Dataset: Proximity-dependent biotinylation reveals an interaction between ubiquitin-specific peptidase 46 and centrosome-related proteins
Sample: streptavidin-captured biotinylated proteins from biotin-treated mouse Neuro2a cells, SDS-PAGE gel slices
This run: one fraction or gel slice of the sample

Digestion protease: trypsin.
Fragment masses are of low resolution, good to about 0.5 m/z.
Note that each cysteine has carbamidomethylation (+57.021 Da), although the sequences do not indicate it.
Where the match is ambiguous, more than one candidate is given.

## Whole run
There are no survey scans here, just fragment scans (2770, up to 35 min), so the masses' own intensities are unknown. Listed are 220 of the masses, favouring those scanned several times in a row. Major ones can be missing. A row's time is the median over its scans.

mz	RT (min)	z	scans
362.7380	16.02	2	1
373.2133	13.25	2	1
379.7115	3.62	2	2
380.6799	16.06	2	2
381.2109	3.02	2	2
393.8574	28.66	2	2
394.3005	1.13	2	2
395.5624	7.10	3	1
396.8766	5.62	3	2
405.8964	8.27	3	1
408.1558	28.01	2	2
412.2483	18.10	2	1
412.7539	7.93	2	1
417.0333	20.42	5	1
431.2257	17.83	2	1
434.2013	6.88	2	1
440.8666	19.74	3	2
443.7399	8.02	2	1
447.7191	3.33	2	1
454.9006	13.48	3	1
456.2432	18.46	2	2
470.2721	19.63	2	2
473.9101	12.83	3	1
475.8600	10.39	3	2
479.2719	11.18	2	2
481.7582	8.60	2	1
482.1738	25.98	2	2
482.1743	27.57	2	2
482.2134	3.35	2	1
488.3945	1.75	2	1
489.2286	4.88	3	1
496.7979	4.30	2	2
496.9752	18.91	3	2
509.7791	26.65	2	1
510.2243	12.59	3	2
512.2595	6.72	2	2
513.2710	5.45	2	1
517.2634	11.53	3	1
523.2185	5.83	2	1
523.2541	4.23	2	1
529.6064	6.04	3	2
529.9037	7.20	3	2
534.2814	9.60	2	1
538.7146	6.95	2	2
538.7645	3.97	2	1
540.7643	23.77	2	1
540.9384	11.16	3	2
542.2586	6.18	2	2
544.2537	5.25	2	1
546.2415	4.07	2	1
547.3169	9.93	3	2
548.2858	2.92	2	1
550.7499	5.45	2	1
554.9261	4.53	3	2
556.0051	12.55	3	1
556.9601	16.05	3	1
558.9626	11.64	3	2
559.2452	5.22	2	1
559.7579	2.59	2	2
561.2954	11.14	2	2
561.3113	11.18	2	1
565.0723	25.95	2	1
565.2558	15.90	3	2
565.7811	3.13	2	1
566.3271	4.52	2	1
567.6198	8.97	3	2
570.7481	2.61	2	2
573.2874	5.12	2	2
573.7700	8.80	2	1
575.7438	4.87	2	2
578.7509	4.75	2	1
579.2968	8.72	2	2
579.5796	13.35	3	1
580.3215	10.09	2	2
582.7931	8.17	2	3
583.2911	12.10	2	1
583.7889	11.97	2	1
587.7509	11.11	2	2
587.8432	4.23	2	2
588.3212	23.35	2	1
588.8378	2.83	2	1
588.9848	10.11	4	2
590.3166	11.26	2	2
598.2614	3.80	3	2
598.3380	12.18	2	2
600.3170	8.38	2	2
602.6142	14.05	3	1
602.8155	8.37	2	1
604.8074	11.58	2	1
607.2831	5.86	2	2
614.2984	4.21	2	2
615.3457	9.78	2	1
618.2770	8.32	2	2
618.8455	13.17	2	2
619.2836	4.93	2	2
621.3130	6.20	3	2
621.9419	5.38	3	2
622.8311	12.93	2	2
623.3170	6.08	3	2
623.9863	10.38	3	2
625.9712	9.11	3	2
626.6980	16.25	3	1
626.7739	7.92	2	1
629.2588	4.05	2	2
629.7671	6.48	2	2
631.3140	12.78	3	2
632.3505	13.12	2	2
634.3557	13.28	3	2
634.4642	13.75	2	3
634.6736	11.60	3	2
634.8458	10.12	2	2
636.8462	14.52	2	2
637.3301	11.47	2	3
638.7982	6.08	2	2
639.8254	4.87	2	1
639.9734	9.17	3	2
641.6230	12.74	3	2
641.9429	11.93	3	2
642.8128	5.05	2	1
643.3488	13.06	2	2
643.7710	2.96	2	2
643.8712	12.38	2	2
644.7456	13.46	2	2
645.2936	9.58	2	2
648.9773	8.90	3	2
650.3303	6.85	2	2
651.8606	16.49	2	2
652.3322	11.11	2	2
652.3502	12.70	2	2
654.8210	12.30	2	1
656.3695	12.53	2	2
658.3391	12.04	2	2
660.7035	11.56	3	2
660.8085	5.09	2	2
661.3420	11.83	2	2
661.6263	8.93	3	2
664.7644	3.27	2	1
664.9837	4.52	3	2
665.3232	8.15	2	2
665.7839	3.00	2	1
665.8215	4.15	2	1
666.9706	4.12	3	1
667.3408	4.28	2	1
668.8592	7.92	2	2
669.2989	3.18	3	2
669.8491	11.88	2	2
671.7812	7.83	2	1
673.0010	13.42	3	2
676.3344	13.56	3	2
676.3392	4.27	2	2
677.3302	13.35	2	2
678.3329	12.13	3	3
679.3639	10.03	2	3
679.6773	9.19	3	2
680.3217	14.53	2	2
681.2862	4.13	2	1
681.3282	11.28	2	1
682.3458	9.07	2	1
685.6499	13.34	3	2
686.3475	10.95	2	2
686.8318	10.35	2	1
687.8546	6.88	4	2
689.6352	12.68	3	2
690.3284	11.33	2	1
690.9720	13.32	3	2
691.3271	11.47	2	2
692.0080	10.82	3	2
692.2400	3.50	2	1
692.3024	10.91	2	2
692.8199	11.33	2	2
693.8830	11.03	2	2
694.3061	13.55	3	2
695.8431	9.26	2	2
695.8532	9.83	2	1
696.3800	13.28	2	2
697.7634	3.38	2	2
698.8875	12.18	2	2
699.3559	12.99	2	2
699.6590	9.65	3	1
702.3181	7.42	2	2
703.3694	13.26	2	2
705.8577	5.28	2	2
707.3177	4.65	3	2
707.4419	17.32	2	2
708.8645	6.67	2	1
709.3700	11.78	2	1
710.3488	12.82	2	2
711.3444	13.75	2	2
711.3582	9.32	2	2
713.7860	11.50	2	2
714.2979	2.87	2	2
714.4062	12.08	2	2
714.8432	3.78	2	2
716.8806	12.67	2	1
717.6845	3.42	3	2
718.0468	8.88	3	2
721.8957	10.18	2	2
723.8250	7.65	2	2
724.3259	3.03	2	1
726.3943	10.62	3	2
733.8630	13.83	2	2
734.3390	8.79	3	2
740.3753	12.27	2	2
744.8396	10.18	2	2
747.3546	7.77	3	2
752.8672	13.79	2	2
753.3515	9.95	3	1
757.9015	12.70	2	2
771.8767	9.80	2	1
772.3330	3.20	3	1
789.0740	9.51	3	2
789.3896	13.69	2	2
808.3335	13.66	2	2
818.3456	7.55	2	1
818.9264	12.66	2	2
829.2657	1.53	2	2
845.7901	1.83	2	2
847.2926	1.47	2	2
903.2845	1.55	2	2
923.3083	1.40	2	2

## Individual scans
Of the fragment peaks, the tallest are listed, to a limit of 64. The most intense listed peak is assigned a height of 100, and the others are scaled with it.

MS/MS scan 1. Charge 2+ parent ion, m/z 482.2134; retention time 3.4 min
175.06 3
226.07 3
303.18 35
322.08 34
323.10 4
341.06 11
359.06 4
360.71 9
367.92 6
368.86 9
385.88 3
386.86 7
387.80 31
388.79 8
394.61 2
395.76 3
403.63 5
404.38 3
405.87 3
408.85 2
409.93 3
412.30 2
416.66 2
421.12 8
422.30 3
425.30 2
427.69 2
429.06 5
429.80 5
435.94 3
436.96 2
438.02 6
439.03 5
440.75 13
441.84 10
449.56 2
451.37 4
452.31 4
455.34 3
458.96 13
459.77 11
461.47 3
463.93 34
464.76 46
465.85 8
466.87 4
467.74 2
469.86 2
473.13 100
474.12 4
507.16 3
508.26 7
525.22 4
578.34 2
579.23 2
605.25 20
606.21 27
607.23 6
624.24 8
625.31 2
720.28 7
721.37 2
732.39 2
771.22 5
Peak labels:
mz,ion
175.06,y1
322.08,y2
421.12,y3
508.26,y4
605.25,y5
303.18,y5^2
720.28,y6
360.71,y6^2
359.06,b3
226.07,b2-H2O
341.06,b3-H2O
438.02,b4-H2O
525.22,b5-H2O
624.24,b6-H2O
771.22,b7-H2O
473.13,parent-H2O^2
422.30,y3 M+1
721.37,y6 M+1
Peptide: ENDPSVM[Oxidation]R
Confidence in the match: secure
Other candidates: n/a
From: Acetyl-CoA carboxylase 1 (Acaca, Q5SWU9)

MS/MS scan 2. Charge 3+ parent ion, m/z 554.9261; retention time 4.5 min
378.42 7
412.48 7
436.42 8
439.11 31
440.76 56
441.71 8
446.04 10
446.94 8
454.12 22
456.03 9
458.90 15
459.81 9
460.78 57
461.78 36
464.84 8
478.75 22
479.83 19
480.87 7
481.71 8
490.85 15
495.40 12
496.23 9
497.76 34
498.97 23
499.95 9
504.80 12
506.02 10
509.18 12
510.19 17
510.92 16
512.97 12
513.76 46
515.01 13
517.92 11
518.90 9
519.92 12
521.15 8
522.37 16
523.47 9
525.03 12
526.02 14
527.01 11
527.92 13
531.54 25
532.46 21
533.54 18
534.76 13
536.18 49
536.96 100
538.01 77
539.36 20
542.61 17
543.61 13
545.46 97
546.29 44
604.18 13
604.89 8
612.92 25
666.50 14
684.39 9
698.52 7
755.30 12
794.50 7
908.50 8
Peak labels:
mz,ion
439.11,y3
378.42,b7^2
612.92,b5 or b11^2
Peptide: IHSDCAANQQVTYR
Confidence in the match: secure
Other candidates: n/a
From: Desmoglein-1 (DSG1, Q02413, Homo sapiens), a common contaminant

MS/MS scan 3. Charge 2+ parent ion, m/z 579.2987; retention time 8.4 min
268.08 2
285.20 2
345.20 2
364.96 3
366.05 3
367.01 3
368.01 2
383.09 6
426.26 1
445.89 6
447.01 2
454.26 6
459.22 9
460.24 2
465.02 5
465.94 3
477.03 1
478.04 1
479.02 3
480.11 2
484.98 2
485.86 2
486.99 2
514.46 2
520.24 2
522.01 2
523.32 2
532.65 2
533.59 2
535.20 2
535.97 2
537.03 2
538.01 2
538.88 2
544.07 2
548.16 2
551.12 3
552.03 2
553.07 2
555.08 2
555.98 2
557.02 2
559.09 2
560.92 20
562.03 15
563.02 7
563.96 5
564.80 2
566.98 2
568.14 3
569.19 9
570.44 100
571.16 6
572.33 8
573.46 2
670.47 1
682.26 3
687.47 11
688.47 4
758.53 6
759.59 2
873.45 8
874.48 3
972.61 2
Peak labels:
mz,ion
345.20,y3
459.22,y4
572.33,y5
687.47,y6
758.53,y7
873.45,y8
285.20,b3
383.09,b4-NH3
454.26,b5-NH3
568.14,b6-H2O
569.19,b6-NH3
682.26,b7-NH3
570.44,parent-H2O^2
460.24,y4 M+1
573.46,y5 M+1
688.47,y6 M+1
759.59,y7 M+1
874.48,y8 M+1
Peptide: QGVDADINGLR
Confidence in the match: secure
Other candidates: n/a
From: Keratin, type I cytoskeletal 9 (KRT9, P35527, Homo sapiens) (or a close relative), a common contaminant

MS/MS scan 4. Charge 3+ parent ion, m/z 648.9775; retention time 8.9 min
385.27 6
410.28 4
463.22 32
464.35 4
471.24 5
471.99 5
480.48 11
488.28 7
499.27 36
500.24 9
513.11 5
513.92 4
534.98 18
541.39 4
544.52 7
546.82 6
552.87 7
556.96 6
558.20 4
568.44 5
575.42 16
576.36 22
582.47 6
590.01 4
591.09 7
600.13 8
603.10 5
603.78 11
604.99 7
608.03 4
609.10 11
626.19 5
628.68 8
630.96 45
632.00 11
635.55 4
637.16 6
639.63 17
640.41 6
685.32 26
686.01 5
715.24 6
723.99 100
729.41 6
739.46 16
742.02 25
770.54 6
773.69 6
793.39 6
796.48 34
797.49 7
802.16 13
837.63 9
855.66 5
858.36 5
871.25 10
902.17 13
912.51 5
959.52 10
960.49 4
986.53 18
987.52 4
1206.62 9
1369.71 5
Peak labels:
mz,ion
463.22,y5
576.36,y6
739.46,y7
796.48,y8
959.52,y9
480.48,y9^2
544.52,y10^2
609.10,y11^2
723.99,y13^2
802.16,y15^2
837.63,y16^2
902.17,y17^2
499.27,b6
729.41,b8
858.36,b9
986.53,b10
575.42,b11^2
1206.62,b12
603.78,b12^2
1369.71,b13
685.32,b13^2
742.02,b14^2
770.54,b15^2
464.35,y5 M+1
500.24,b6 M+1
797.49,y8 M+1
960.49,y9 M+1
987.52,b10 M+1
Peptide: AAEAGVTEEQYGYLGTSAK
Confidence in the match: secure
Other candidates: n/a
From: Microtubule-associated protein 1B (Map1b, P14873)

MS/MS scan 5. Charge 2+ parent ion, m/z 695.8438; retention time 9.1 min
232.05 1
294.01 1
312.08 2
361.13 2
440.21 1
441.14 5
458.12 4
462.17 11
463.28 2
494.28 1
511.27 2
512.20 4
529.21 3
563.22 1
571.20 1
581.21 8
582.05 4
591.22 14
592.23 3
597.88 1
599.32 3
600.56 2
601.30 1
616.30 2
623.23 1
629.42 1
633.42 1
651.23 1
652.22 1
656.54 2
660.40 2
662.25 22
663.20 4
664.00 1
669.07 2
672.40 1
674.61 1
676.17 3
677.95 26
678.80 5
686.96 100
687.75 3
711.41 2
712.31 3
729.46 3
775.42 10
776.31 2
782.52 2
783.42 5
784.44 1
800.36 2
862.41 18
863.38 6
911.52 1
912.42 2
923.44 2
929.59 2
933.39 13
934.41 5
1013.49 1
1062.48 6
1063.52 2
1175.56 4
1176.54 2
Peak labels:
mz,ion
361.13,y3
462.17,y4
591.22,y5
662.25,y6
775.42,y7
862.41,y8
933.39,y9
1062.48,y10
1175.56,y11
458.12,b4
529.21,b5
729.46,b7
441.14,b4-NH3
511.27,b5-H2O
512.20,b5-NH3
599.32,b6-NH3
712.31,b7-NH3
783.42,b8-NH3
912.42,b9-NH3
686.96,parent-H2O^2
463.28,y4 M+1
592.23,y5 M+1
663.20,y6 M+1
776.31,y7 M+1
784.44,b8-NH3 M+1
863.38,y8 M+1
934.41,y9 M+1
1063.52,y10 M+1
1176.54,y11 M+1
Peptide: QSLEASLAETEGR
Confidence in the match: secure
Other candidates: n/a
From: Keratin, type I cytoskeletal 10 (KRT10, P13645, Homo sapiens) (or a close relative), a common contaminant

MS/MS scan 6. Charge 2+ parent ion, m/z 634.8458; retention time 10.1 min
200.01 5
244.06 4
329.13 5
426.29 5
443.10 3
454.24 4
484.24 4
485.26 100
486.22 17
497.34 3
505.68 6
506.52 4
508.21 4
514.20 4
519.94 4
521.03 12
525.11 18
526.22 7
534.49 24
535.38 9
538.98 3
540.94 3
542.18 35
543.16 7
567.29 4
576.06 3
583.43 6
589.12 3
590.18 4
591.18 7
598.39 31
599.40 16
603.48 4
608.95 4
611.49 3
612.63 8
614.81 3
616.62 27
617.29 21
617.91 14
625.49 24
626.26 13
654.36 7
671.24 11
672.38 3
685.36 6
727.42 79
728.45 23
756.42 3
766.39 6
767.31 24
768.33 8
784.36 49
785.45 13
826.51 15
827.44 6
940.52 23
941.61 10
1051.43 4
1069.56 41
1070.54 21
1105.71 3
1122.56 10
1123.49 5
Peak labels:
mz,ion
485.26,y4
598.39,y5
727.42,y6
826.51,y7
940.52,y8
1069.56,y9
200.01,b2
329.13,b3
443.10,b4
542.18,b5
671.24,b6
784.36,b7
1122.56,b10
525.11,b5-NH3
654.36,b6-NH3
766.39,b7-H2O
767.31,b7-NH3
514.20,a5
756.42,a7
486.22,y4 M+1
526.22,b5-NH3 M+1
543.16,b5 M+1
599.40,y5 M+1
672.38,b6 M+1
728.45,y6 M+1
768.33,b7-NH3 M+1
785.45,b7 M+1
827.44,y7 M+1
941.61,y8 M+1
1070.54,y9 M+1
1123.49,b10 M+1
Peptide: AQENVELPQLK
Confidence in the match: secure
Other candidates: n/a
From: A-kinase anchor protein 12 (Akap12, Q9WTQ5)

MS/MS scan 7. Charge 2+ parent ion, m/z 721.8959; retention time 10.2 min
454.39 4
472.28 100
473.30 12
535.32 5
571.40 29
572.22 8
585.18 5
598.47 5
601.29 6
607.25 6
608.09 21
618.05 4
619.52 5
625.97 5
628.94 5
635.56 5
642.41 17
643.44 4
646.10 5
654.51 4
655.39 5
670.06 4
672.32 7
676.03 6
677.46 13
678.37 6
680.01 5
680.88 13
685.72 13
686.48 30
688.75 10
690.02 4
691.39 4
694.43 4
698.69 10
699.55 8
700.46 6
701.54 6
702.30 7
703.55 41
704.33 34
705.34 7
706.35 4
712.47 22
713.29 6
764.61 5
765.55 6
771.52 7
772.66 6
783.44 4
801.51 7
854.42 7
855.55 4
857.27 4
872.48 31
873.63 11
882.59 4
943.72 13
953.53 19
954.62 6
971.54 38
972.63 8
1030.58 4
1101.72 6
Peak labels:
mz,ion
642.41,y6
771.52,y7
872.48,y8
1030.58,y10
1101.72,y11
672.32,b7
801.51,b8
971.54,b10
454.39,y4-H2O
783.44,b8-H2O
953.53,b10-H2O
472.28,y4 or y9^2
571.40,y5 or b6
643.44,y6 M+1
873.63,y8 M+1
954.62,b10-H2O M+1
972.63,b10 M+1
Peptide: ELVASATEAVPISR
Confidence in the match: secure
Other candidates: n/a
From: Protein PRRC2A (Prrc2a, Q7TSC1)

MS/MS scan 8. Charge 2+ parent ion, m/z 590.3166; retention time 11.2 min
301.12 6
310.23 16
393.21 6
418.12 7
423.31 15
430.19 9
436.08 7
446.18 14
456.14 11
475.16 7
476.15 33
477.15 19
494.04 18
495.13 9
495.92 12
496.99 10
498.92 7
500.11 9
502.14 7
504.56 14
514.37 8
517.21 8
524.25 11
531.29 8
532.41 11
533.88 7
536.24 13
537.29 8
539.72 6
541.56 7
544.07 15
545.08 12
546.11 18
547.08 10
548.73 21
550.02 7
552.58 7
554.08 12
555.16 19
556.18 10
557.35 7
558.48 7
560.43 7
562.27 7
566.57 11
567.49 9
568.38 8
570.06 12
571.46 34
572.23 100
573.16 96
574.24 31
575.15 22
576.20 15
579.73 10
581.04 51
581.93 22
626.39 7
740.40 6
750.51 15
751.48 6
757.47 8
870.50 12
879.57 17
Peak labels:
mz,ion
310.23,y2
423.31,y3
536.24,y4
750.51,y6
879.57,y7
504.56,y8^2
301.12,b3
430.19,b4
531.29,b5
757.47,b7
870.50,b8
626.39,b6-H2O
740.40,b7-NH3
581.04,parent-H2O^2
751.48,y6 M+1
Peptide: DGQETLLLYK
Confidence in the match: secure
Other candidates: n/a
From: Centrosomal protein of 295 kDa (Cep295, Q8BQ48)

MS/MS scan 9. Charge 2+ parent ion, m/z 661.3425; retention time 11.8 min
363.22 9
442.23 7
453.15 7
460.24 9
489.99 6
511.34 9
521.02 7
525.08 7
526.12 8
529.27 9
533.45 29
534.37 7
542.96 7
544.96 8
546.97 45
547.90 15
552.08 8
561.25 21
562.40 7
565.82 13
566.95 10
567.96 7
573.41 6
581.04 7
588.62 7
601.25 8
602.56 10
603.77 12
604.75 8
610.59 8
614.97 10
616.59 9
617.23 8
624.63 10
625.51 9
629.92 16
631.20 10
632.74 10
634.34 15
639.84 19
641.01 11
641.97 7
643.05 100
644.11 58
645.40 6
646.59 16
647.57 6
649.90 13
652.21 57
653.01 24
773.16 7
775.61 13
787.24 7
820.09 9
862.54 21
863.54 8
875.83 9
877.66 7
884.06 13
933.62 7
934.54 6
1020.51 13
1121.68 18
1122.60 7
Peak labels:
mz,ion
363.22,y3
533.45,y5
775.61,y7
862.54,y8
933.62,y9
1020.51,y10
1121.68,y11
460.24,b5
645.40,y6-NH3
442.23,b5-H2O
529.27,b6-H2O
652.21,parent-H2O^2
534.37,y5 M+1
863.54,y8 M+1
1122.60,y11 M+1
Peptide: TVTSASIEGLMGR
Confidence in the match: secure
Other candidates: n/a
From: Nuclear receptor corepressor 2 (Ncor2, Q9WU42)

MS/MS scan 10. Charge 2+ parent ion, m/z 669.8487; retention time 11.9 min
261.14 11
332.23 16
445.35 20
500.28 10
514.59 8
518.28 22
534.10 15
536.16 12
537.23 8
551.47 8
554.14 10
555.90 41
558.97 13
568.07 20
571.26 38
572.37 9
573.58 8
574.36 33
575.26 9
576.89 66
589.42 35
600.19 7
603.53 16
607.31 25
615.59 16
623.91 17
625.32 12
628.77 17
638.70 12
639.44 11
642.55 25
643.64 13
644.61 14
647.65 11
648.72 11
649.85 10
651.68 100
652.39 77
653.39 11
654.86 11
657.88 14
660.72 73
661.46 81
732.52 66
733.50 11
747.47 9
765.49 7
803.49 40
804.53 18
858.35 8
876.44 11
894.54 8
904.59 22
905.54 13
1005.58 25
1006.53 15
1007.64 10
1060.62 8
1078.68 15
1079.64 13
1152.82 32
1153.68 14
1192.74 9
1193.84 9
Peak labels:
mz,ion
261.14,y2
332.23,y3
445.35,y4
574.36,y5
661.46,y6
732.52,y7
803.49,y8
904.59,y9
1005.58,y10
1152.82,y11
576.89,y11^2
607.31,b6
765.49,b8
894.54,b9
1078.68,b11
1192.74,b12
518.28,b5-H2O
589.42,b6-H2O
747.47,b8-H2O
876.44,b9-H2O
1060.62,b11-H2O
660.72,parent-H2O^2
575.26,y5 M+1
733.50,y7 M+1
804.53,y8 M+1
905.54,y9 M+1
1006.53,y10 M+1
1079.64,b11 M+1
1153.68,y11 M+1
Peptide: SVFTTAASELANK
Confidence in the match: secure
Other candidates: n/a
From: E3 SUMO-protein ligase RanBP2 (Ranbp2, Q9ERU9)

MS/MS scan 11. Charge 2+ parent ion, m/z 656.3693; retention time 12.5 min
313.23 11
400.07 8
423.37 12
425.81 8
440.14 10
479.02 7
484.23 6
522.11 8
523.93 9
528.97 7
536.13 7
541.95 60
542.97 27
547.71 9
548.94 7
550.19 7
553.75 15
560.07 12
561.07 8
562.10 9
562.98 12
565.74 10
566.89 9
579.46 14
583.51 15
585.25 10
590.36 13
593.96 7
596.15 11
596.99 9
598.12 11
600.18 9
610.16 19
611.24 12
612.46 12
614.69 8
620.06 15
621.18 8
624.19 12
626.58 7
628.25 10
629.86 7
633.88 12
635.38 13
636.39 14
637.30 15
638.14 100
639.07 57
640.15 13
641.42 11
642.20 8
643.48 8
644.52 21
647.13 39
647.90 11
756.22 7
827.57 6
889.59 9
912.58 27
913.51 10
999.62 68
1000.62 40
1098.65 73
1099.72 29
Peak labels:
mz,ion
423.37,y3
635.38,y5
912.58,y8
999.62,y9
1098.65,y10
313.23,b3
889.59,b9
647.13,parent-H2O^2
913.51,y8 M+1
1000.62,y9 M+1
1099.72,y10 M+1
Peptide: NVVSGGYLVLYK
Confidence in the match: secure
Other candidates: n/a
From: Dual E2 ubiquitin-conjugating enzyme/E3 ubiquitin-protein ligase BIRC6 (Birc6, O88738)

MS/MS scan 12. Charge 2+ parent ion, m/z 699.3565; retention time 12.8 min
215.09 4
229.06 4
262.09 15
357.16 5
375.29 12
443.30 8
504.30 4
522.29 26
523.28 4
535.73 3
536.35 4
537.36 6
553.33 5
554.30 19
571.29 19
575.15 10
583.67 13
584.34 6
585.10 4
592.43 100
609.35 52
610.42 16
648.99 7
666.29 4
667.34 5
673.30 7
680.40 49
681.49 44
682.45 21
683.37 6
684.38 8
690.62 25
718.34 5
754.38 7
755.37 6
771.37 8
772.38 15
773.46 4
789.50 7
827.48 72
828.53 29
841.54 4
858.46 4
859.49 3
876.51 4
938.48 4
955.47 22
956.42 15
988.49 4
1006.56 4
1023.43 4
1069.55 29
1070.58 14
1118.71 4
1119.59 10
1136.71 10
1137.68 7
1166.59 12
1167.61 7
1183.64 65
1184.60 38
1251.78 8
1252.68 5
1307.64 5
Peak labels:
mz,ion
262.09,y2
375.29,y3
522.29,y4
609.35,y5
680.40,y6
827.48,y7
955.47,y8
1069.55,y9
1183.64,y10
592.43,y10^2
648.99,y11^2
215.09,b2
443.30,b4
571.29,b5
718.34,b6
789.50,b7
876.51,b8
1023.43,b9
1136.71,b10
1251.78,b11
357.16,y3-H2O
504.30,y4-H2O
938.48,y8-NH3
1166.59,y10-NH3
553.33,b5-H2O
554.30,b5-NH3
771.37,b7-H2O
772.38,b7-NH3
858.46,b8-H2O
1006.56,b9-NH3
1118.71,b10-H2O
1119.59,b10-NH3
690.62,parent-H2O^2
523.28,y4 M+1
610.42,y5 M+1
773.46,b7-NH3 M+1
828.53,y7 M+1
956.42,y8 M+1
1070.58,y9 M+1
1137.68,b10 M+1
1167.61,y10-NH3 M+1
1184.60,y10 M+1
1252.68,b11 M+1
Peptide: TLNNQFASFIDK
Confidence in the match: secure
Other candidates: n/a

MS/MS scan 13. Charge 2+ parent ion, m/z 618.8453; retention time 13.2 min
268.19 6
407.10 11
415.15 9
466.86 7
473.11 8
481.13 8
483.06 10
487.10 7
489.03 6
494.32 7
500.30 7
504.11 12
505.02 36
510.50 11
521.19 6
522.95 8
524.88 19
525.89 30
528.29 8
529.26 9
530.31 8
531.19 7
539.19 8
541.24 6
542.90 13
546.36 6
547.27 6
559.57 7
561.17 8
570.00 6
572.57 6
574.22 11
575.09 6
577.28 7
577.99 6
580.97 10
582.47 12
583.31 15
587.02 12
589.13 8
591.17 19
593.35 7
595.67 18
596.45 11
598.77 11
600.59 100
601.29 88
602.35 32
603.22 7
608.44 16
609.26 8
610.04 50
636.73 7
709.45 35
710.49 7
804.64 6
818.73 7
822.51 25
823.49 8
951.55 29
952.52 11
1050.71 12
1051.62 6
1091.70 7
Peak labels:
mz,ion
494.32,y4
608.44,y5
709.45,y6
822.51,y7
951.55,y8
1050.71,y9
525.89,y9^2
415.15,b4
528.29,b5
804.64,y7-H2O
268.19,b3-H2O
610.04,parent-H2O^2
609.26,y5 M+1
710.49,y6 M+1
823.49,y7 M+1
952.52,y8 M+1
1051.62,y9 M+1
Peptide: VSVELTNSLFK
Confidence in the match: secure
Other candidates: n/a
From: Junction plakoglobin (Jup, Q02257)

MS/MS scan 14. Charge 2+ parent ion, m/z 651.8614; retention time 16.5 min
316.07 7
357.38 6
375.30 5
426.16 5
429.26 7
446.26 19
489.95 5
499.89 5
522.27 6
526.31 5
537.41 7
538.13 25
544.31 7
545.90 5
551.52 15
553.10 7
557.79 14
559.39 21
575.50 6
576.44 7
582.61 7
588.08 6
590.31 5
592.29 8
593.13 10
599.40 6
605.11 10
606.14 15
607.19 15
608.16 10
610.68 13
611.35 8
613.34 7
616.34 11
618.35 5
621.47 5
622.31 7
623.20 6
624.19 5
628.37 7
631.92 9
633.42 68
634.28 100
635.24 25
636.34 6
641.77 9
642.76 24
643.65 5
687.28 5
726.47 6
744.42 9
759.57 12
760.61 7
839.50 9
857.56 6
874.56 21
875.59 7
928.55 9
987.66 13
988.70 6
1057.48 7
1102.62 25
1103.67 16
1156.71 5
Peak labels:
mz,ion
375.30,y3
446.26,y4
559.39,y5
759.57,y7
874.56,y8
987.66,y9
1102.62,y10
544.31,b5
744.42,b7
928.55,b9
1057.48,b10
1156.71,b11
526.31,b5-H2O
613.34,b6-H2O
726.47,b7-H2O
839.50,b8-H2O
642.76,parent-H2O^2
760.61,y7 M+1
875.59,y8 M+1
988.70,y9 M+1
1103.67,y10 M+1
Peptide: SLDLDSIIAEVK
Confidence in the match: secure
Other candidates: n/a
From: Keratin, type II cytoskeletal 1 (KRT1, P04264, Homo sapiens) (or a close relative), a common contaminant

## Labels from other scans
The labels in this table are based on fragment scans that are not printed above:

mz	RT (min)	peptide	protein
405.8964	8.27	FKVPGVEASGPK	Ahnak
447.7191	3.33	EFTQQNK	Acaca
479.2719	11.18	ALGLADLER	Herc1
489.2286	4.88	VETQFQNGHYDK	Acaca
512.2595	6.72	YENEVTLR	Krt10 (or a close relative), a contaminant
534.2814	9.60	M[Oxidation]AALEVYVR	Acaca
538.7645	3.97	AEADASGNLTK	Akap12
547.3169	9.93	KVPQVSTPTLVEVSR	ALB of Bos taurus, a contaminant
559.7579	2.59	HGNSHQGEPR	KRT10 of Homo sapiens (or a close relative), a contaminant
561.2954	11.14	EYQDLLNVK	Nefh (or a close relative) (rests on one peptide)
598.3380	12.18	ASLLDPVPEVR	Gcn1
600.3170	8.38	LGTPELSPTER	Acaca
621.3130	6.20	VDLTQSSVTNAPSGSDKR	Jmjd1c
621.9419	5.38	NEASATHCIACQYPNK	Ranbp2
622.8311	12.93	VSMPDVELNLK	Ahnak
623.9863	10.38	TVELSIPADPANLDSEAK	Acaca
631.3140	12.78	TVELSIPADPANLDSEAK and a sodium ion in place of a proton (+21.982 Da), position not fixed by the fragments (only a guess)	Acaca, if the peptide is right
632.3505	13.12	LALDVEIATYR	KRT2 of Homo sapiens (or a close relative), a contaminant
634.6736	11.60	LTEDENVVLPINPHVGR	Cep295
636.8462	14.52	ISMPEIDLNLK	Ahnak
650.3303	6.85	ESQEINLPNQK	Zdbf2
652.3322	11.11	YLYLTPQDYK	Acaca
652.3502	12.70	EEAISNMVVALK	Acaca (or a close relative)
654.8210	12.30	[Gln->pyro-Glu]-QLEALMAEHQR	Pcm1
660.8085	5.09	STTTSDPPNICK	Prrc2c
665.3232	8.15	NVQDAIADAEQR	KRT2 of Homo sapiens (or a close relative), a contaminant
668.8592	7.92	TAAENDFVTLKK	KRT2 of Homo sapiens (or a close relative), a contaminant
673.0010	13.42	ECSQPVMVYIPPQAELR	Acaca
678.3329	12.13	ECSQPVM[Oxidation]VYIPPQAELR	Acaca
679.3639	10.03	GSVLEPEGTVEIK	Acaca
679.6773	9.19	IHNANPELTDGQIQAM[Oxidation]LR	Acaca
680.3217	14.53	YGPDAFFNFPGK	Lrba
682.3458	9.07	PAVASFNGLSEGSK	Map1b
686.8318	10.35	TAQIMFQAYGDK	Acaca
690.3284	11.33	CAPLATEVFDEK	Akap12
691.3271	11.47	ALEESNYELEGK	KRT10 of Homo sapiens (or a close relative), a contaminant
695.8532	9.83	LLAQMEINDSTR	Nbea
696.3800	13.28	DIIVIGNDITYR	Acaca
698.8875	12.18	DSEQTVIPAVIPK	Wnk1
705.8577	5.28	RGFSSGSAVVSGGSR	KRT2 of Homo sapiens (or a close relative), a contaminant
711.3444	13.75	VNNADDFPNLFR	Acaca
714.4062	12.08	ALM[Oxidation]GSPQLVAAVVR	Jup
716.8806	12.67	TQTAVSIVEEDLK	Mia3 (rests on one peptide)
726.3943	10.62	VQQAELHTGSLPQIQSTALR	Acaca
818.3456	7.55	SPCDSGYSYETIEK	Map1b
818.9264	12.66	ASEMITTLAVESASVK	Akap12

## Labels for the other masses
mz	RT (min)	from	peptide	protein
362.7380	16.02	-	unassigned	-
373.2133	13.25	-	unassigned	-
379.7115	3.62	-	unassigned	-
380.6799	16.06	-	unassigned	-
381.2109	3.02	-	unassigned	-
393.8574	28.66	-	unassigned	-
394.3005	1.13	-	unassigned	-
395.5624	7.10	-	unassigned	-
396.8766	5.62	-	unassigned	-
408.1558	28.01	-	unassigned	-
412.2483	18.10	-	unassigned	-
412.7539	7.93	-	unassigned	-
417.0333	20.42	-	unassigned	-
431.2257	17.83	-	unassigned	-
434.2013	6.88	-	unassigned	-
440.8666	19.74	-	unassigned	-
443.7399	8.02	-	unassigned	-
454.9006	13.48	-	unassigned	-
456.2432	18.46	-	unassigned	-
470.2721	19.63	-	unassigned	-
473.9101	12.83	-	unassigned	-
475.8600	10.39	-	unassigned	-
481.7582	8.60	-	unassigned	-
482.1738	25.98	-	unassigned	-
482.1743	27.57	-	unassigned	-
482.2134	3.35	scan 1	ENDPSVM[Oxidation]R	Acaca
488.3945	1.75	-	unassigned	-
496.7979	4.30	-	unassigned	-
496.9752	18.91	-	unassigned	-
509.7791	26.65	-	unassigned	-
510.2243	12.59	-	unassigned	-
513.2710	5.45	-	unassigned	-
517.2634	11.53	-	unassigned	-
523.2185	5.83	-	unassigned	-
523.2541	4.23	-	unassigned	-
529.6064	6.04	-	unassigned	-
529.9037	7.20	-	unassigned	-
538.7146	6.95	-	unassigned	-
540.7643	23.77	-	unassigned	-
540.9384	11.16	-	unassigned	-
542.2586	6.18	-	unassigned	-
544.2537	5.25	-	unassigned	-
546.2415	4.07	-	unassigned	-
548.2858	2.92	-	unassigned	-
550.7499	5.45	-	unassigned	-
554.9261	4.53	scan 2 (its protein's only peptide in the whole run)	IHSDCAANQQVTYR	DSG1 of Homo sapiens, a contaminant (rests on one peptide)
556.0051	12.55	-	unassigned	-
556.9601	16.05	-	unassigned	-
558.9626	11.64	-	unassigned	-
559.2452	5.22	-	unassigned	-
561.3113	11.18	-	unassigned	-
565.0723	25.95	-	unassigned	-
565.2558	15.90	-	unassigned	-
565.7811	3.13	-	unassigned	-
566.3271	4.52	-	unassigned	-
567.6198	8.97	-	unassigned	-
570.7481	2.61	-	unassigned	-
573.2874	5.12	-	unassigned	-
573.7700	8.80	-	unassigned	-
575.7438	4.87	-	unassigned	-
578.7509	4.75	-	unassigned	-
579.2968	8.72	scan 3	QGVDADINGLR	KRT9 of Homo sapiens (or a close relative), a contaminant
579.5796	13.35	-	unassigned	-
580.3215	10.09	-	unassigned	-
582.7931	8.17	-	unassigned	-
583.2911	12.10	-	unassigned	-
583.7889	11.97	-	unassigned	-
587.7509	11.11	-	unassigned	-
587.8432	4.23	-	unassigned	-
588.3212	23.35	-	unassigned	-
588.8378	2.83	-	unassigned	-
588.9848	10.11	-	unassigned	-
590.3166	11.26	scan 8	DGQETLLLYK	Cep295
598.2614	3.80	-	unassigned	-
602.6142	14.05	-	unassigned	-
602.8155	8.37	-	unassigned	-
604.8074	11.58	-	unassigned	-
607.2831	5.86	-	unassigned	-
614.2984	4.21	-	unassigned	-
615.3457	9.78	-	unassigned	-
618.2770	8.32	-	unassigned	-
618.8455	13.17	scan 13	VSVELTNSLFK	Jup
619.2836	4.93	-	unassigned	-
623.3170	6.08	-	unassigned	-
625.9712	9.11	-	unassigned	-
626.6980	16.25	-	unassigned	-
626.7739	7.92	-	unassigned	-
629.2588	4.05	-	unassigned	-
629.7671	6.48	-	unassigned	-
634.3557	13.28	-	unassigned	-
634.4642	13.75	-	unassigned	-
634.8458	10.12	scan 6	AQENVELPQLK	Akap12
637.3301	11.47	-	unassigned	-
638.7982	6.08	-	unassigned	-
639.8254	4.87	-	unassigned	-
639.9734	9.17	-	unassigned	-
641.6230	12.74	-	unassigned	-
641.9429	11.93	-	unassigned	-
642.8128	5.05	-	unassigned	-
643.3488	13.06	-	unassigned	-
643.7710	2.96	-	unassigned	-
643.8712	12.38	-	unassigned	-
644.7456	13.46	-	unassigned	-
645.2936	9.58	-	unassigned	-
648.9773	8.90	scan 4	AAEAGVTEEQYGYLGTSAK	Map1b
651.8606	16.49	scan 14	SLDLDSIIAEVK	KRT1 of Homo sapiens (or a close relative), a contaminant
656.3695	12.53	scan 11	NVVSGGYLVLYK	Birc6
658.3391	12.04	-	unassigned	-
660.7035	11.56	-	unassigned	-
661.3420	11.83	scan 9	TVTSASIEGLMGR	Ncor2
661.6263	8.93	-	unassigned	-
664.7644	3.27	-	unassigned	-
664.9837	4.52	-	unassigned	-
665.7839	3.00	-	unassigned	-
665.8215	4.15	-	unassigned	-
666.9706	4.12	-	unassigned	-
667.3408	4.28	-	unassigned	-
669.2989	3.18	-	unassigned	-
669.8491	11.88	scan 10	SVFTTAASELANK	Ranbp2
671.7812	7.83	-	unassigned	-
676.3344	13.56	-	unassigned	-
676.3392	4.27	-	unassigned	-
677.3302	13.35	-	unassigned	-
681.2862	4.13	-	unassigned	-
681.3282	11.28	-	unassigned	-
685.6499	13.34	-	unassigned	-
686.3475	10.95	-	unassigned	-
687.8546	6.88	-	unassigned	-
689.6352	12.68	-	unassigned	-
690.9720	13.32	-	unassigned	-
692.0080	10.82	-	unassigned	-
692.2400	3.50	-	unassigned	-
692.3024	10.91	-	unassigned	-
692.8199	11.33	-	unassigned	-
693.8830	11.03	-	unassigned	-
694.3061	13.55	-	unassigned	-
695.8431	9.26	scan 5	QSLEASLAETEGR	KRT10 of Homo sapiens (or a close relative), a contaminant
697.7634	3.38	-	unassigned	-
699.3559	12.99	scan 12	TLNNQFASFIDK	-
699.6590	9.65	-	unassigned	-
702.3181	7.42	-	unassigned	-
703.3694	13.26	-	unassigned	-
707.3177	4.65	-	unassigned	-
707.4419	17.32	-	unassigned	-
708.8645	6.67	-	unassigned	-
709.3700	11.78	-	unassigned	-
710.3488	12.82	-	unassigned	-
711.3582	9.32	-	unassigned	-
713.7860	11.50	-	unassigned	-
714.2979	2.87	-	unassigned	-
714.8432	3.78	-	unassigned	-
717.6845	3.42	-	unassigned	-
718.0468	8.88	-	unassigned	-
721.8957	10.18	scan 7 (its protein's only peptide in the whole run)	ELVASATEAVPISR	Prrc2a (rests on one peptide)
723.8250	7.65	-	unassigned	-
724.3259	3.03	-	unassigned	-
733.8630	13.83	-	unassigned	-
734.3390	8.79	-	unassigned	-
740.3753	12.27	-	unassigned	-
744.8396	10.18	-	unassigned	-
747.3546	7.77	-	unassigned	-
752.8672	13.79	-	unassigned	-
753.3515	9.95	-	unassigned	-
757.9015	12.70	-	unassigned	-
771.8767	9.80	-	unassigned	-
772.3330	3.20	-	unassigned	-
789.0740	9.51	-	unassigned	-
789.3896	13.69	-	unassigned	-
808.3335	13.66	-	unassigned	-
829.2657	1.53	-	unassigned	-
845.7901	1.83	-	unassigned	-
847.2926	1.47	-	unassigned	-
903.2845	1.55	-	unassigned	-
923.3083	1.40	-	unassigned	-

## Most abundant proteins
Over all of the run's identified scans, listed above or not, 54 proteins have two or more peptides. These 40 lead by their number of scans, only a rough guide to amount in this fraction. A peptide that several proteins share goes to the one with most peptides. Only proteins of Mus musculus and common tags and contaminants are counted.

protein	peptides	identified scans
Acetyl-CoA carboxylase 1 (Acaca, Q5SWU9)	84	117
AHNAK nucleoprotein (Ahnak, E9Q616)	44	48
Keratin, type I cytoskeletal 10 (KRT10, P13645, Homo sapiens), a common contaminant	32	47
Keratin, type II cytoskeletal 1 (KRT1, P04264, Homo sapiens), a common contaminant	31	43
Keratin, type II cytoskeletal 2 epidermal (KRT2, P35908, Homo sapiens), a common contaminant	24	32
A-kinase anchor protein 12 (Akap12, Q9WTQ5)	23	30
Ankyrin repeat domain-containing protein 17 (Ankrd17, Q99NH0)	25	25
Microtubule-associated protein 1B (Map1b, P14873)	24	25
Protein PRRC2C (Prrc2c, Q3TLH4)	21	21
E3 SUMO-protein ligase RanBP2 (Ranbp2, Q9ERU9)	19	21
Keratin, type I cytoskeletal 9 (KRT9, P35527, Homo sapiens), a common contaminant	14	21
Trypsin (P00761, Sus scrofa), a common contaminant	5	16
Filamin-A (Flna, Q8BTM8)	14	15
Cytoplasmic dynein 1 heavy chain 1 (Dync1h1, Q9JHU4)	12	12
Pericentriolar material 1 protein (Pcm1, Q9R0L6)	12	12
Dual E2 ubiquitin-conjugating enzyme/E3 ubiquitin-protein ligase BIRC6 (Birc6, O88738)	11	12
Centrosomal protein of 295 kDa (Cep295, Q8BQ48)	10	11
Utrophin (Utrn, E9Q6R7)	9	9
Centrosome-associated protein ALMS1 (Alms1, Q8K4E0)	8	9
Pyruvate carboxylase, mitochondrial (Pc, Q05920)	8	8
Keratin, type I cytoskeletal 14 (KRT14, P02533, Homo sapiens), a common contaminant	8	8
Lipopolysaccharide-responsive and beige-like anchor protein (Lrba, Q9ESE1)	7	8
Keratin, type II cytoskeletal 5 (KRT5, P13647, Homo sapiens), a common contaminant	7	7
480-kDa ankyrinG (Ank3, W6PPR4)	7	7
HECT-type E3 ubiquitin transferase (Herc1, E9PZP8)	6	7
E3 ubiquitin-protein ligase UBR4 (Ubr4, A2AN08)	6	6
Keratin, type I cytoskeletal 17 (Krt17, Q9QWL7) (or a close relative), a common contaminant	5	6
Serine/threonine-protein kinase WNK1 (Wnk1, P83741)	5	6
Neurobeachin (Nbea, Q9EPN1)	5	5
Probable JmjC domain-containing histone demethylation protein 2C (Jmjd1c, Q69ZK6)	5	5
Keratin, type II cytoskeletal 5 (Krt5, Q922U2), a common contaminant	4	5
Nuclear receptor corepressor 2 (Ncor2, Q9WU42)	4	5
Junction plakoglobin (Jup, Q02257)	3	5
Acetyl-CoA carboxylase 2 (Acacb, E9Q4Z2)	4	4
Histone H4 (H4c1, P62806)	4	4
Talin-1 (Tln1, P26039)	4	4
Keratin, type I cytoskeletal 10 (Krt10, P02535), a common contaminant	3	4
GON-4-like protein (Gon4l, Q9DB00)	3	3
Spectrin alpha chain, non-erythrocytic 1 (Sptan1, P16546)	3	3
Beta-gamma crystallin domain containing 3 (Crybg3, A0A338P6N4)	3	3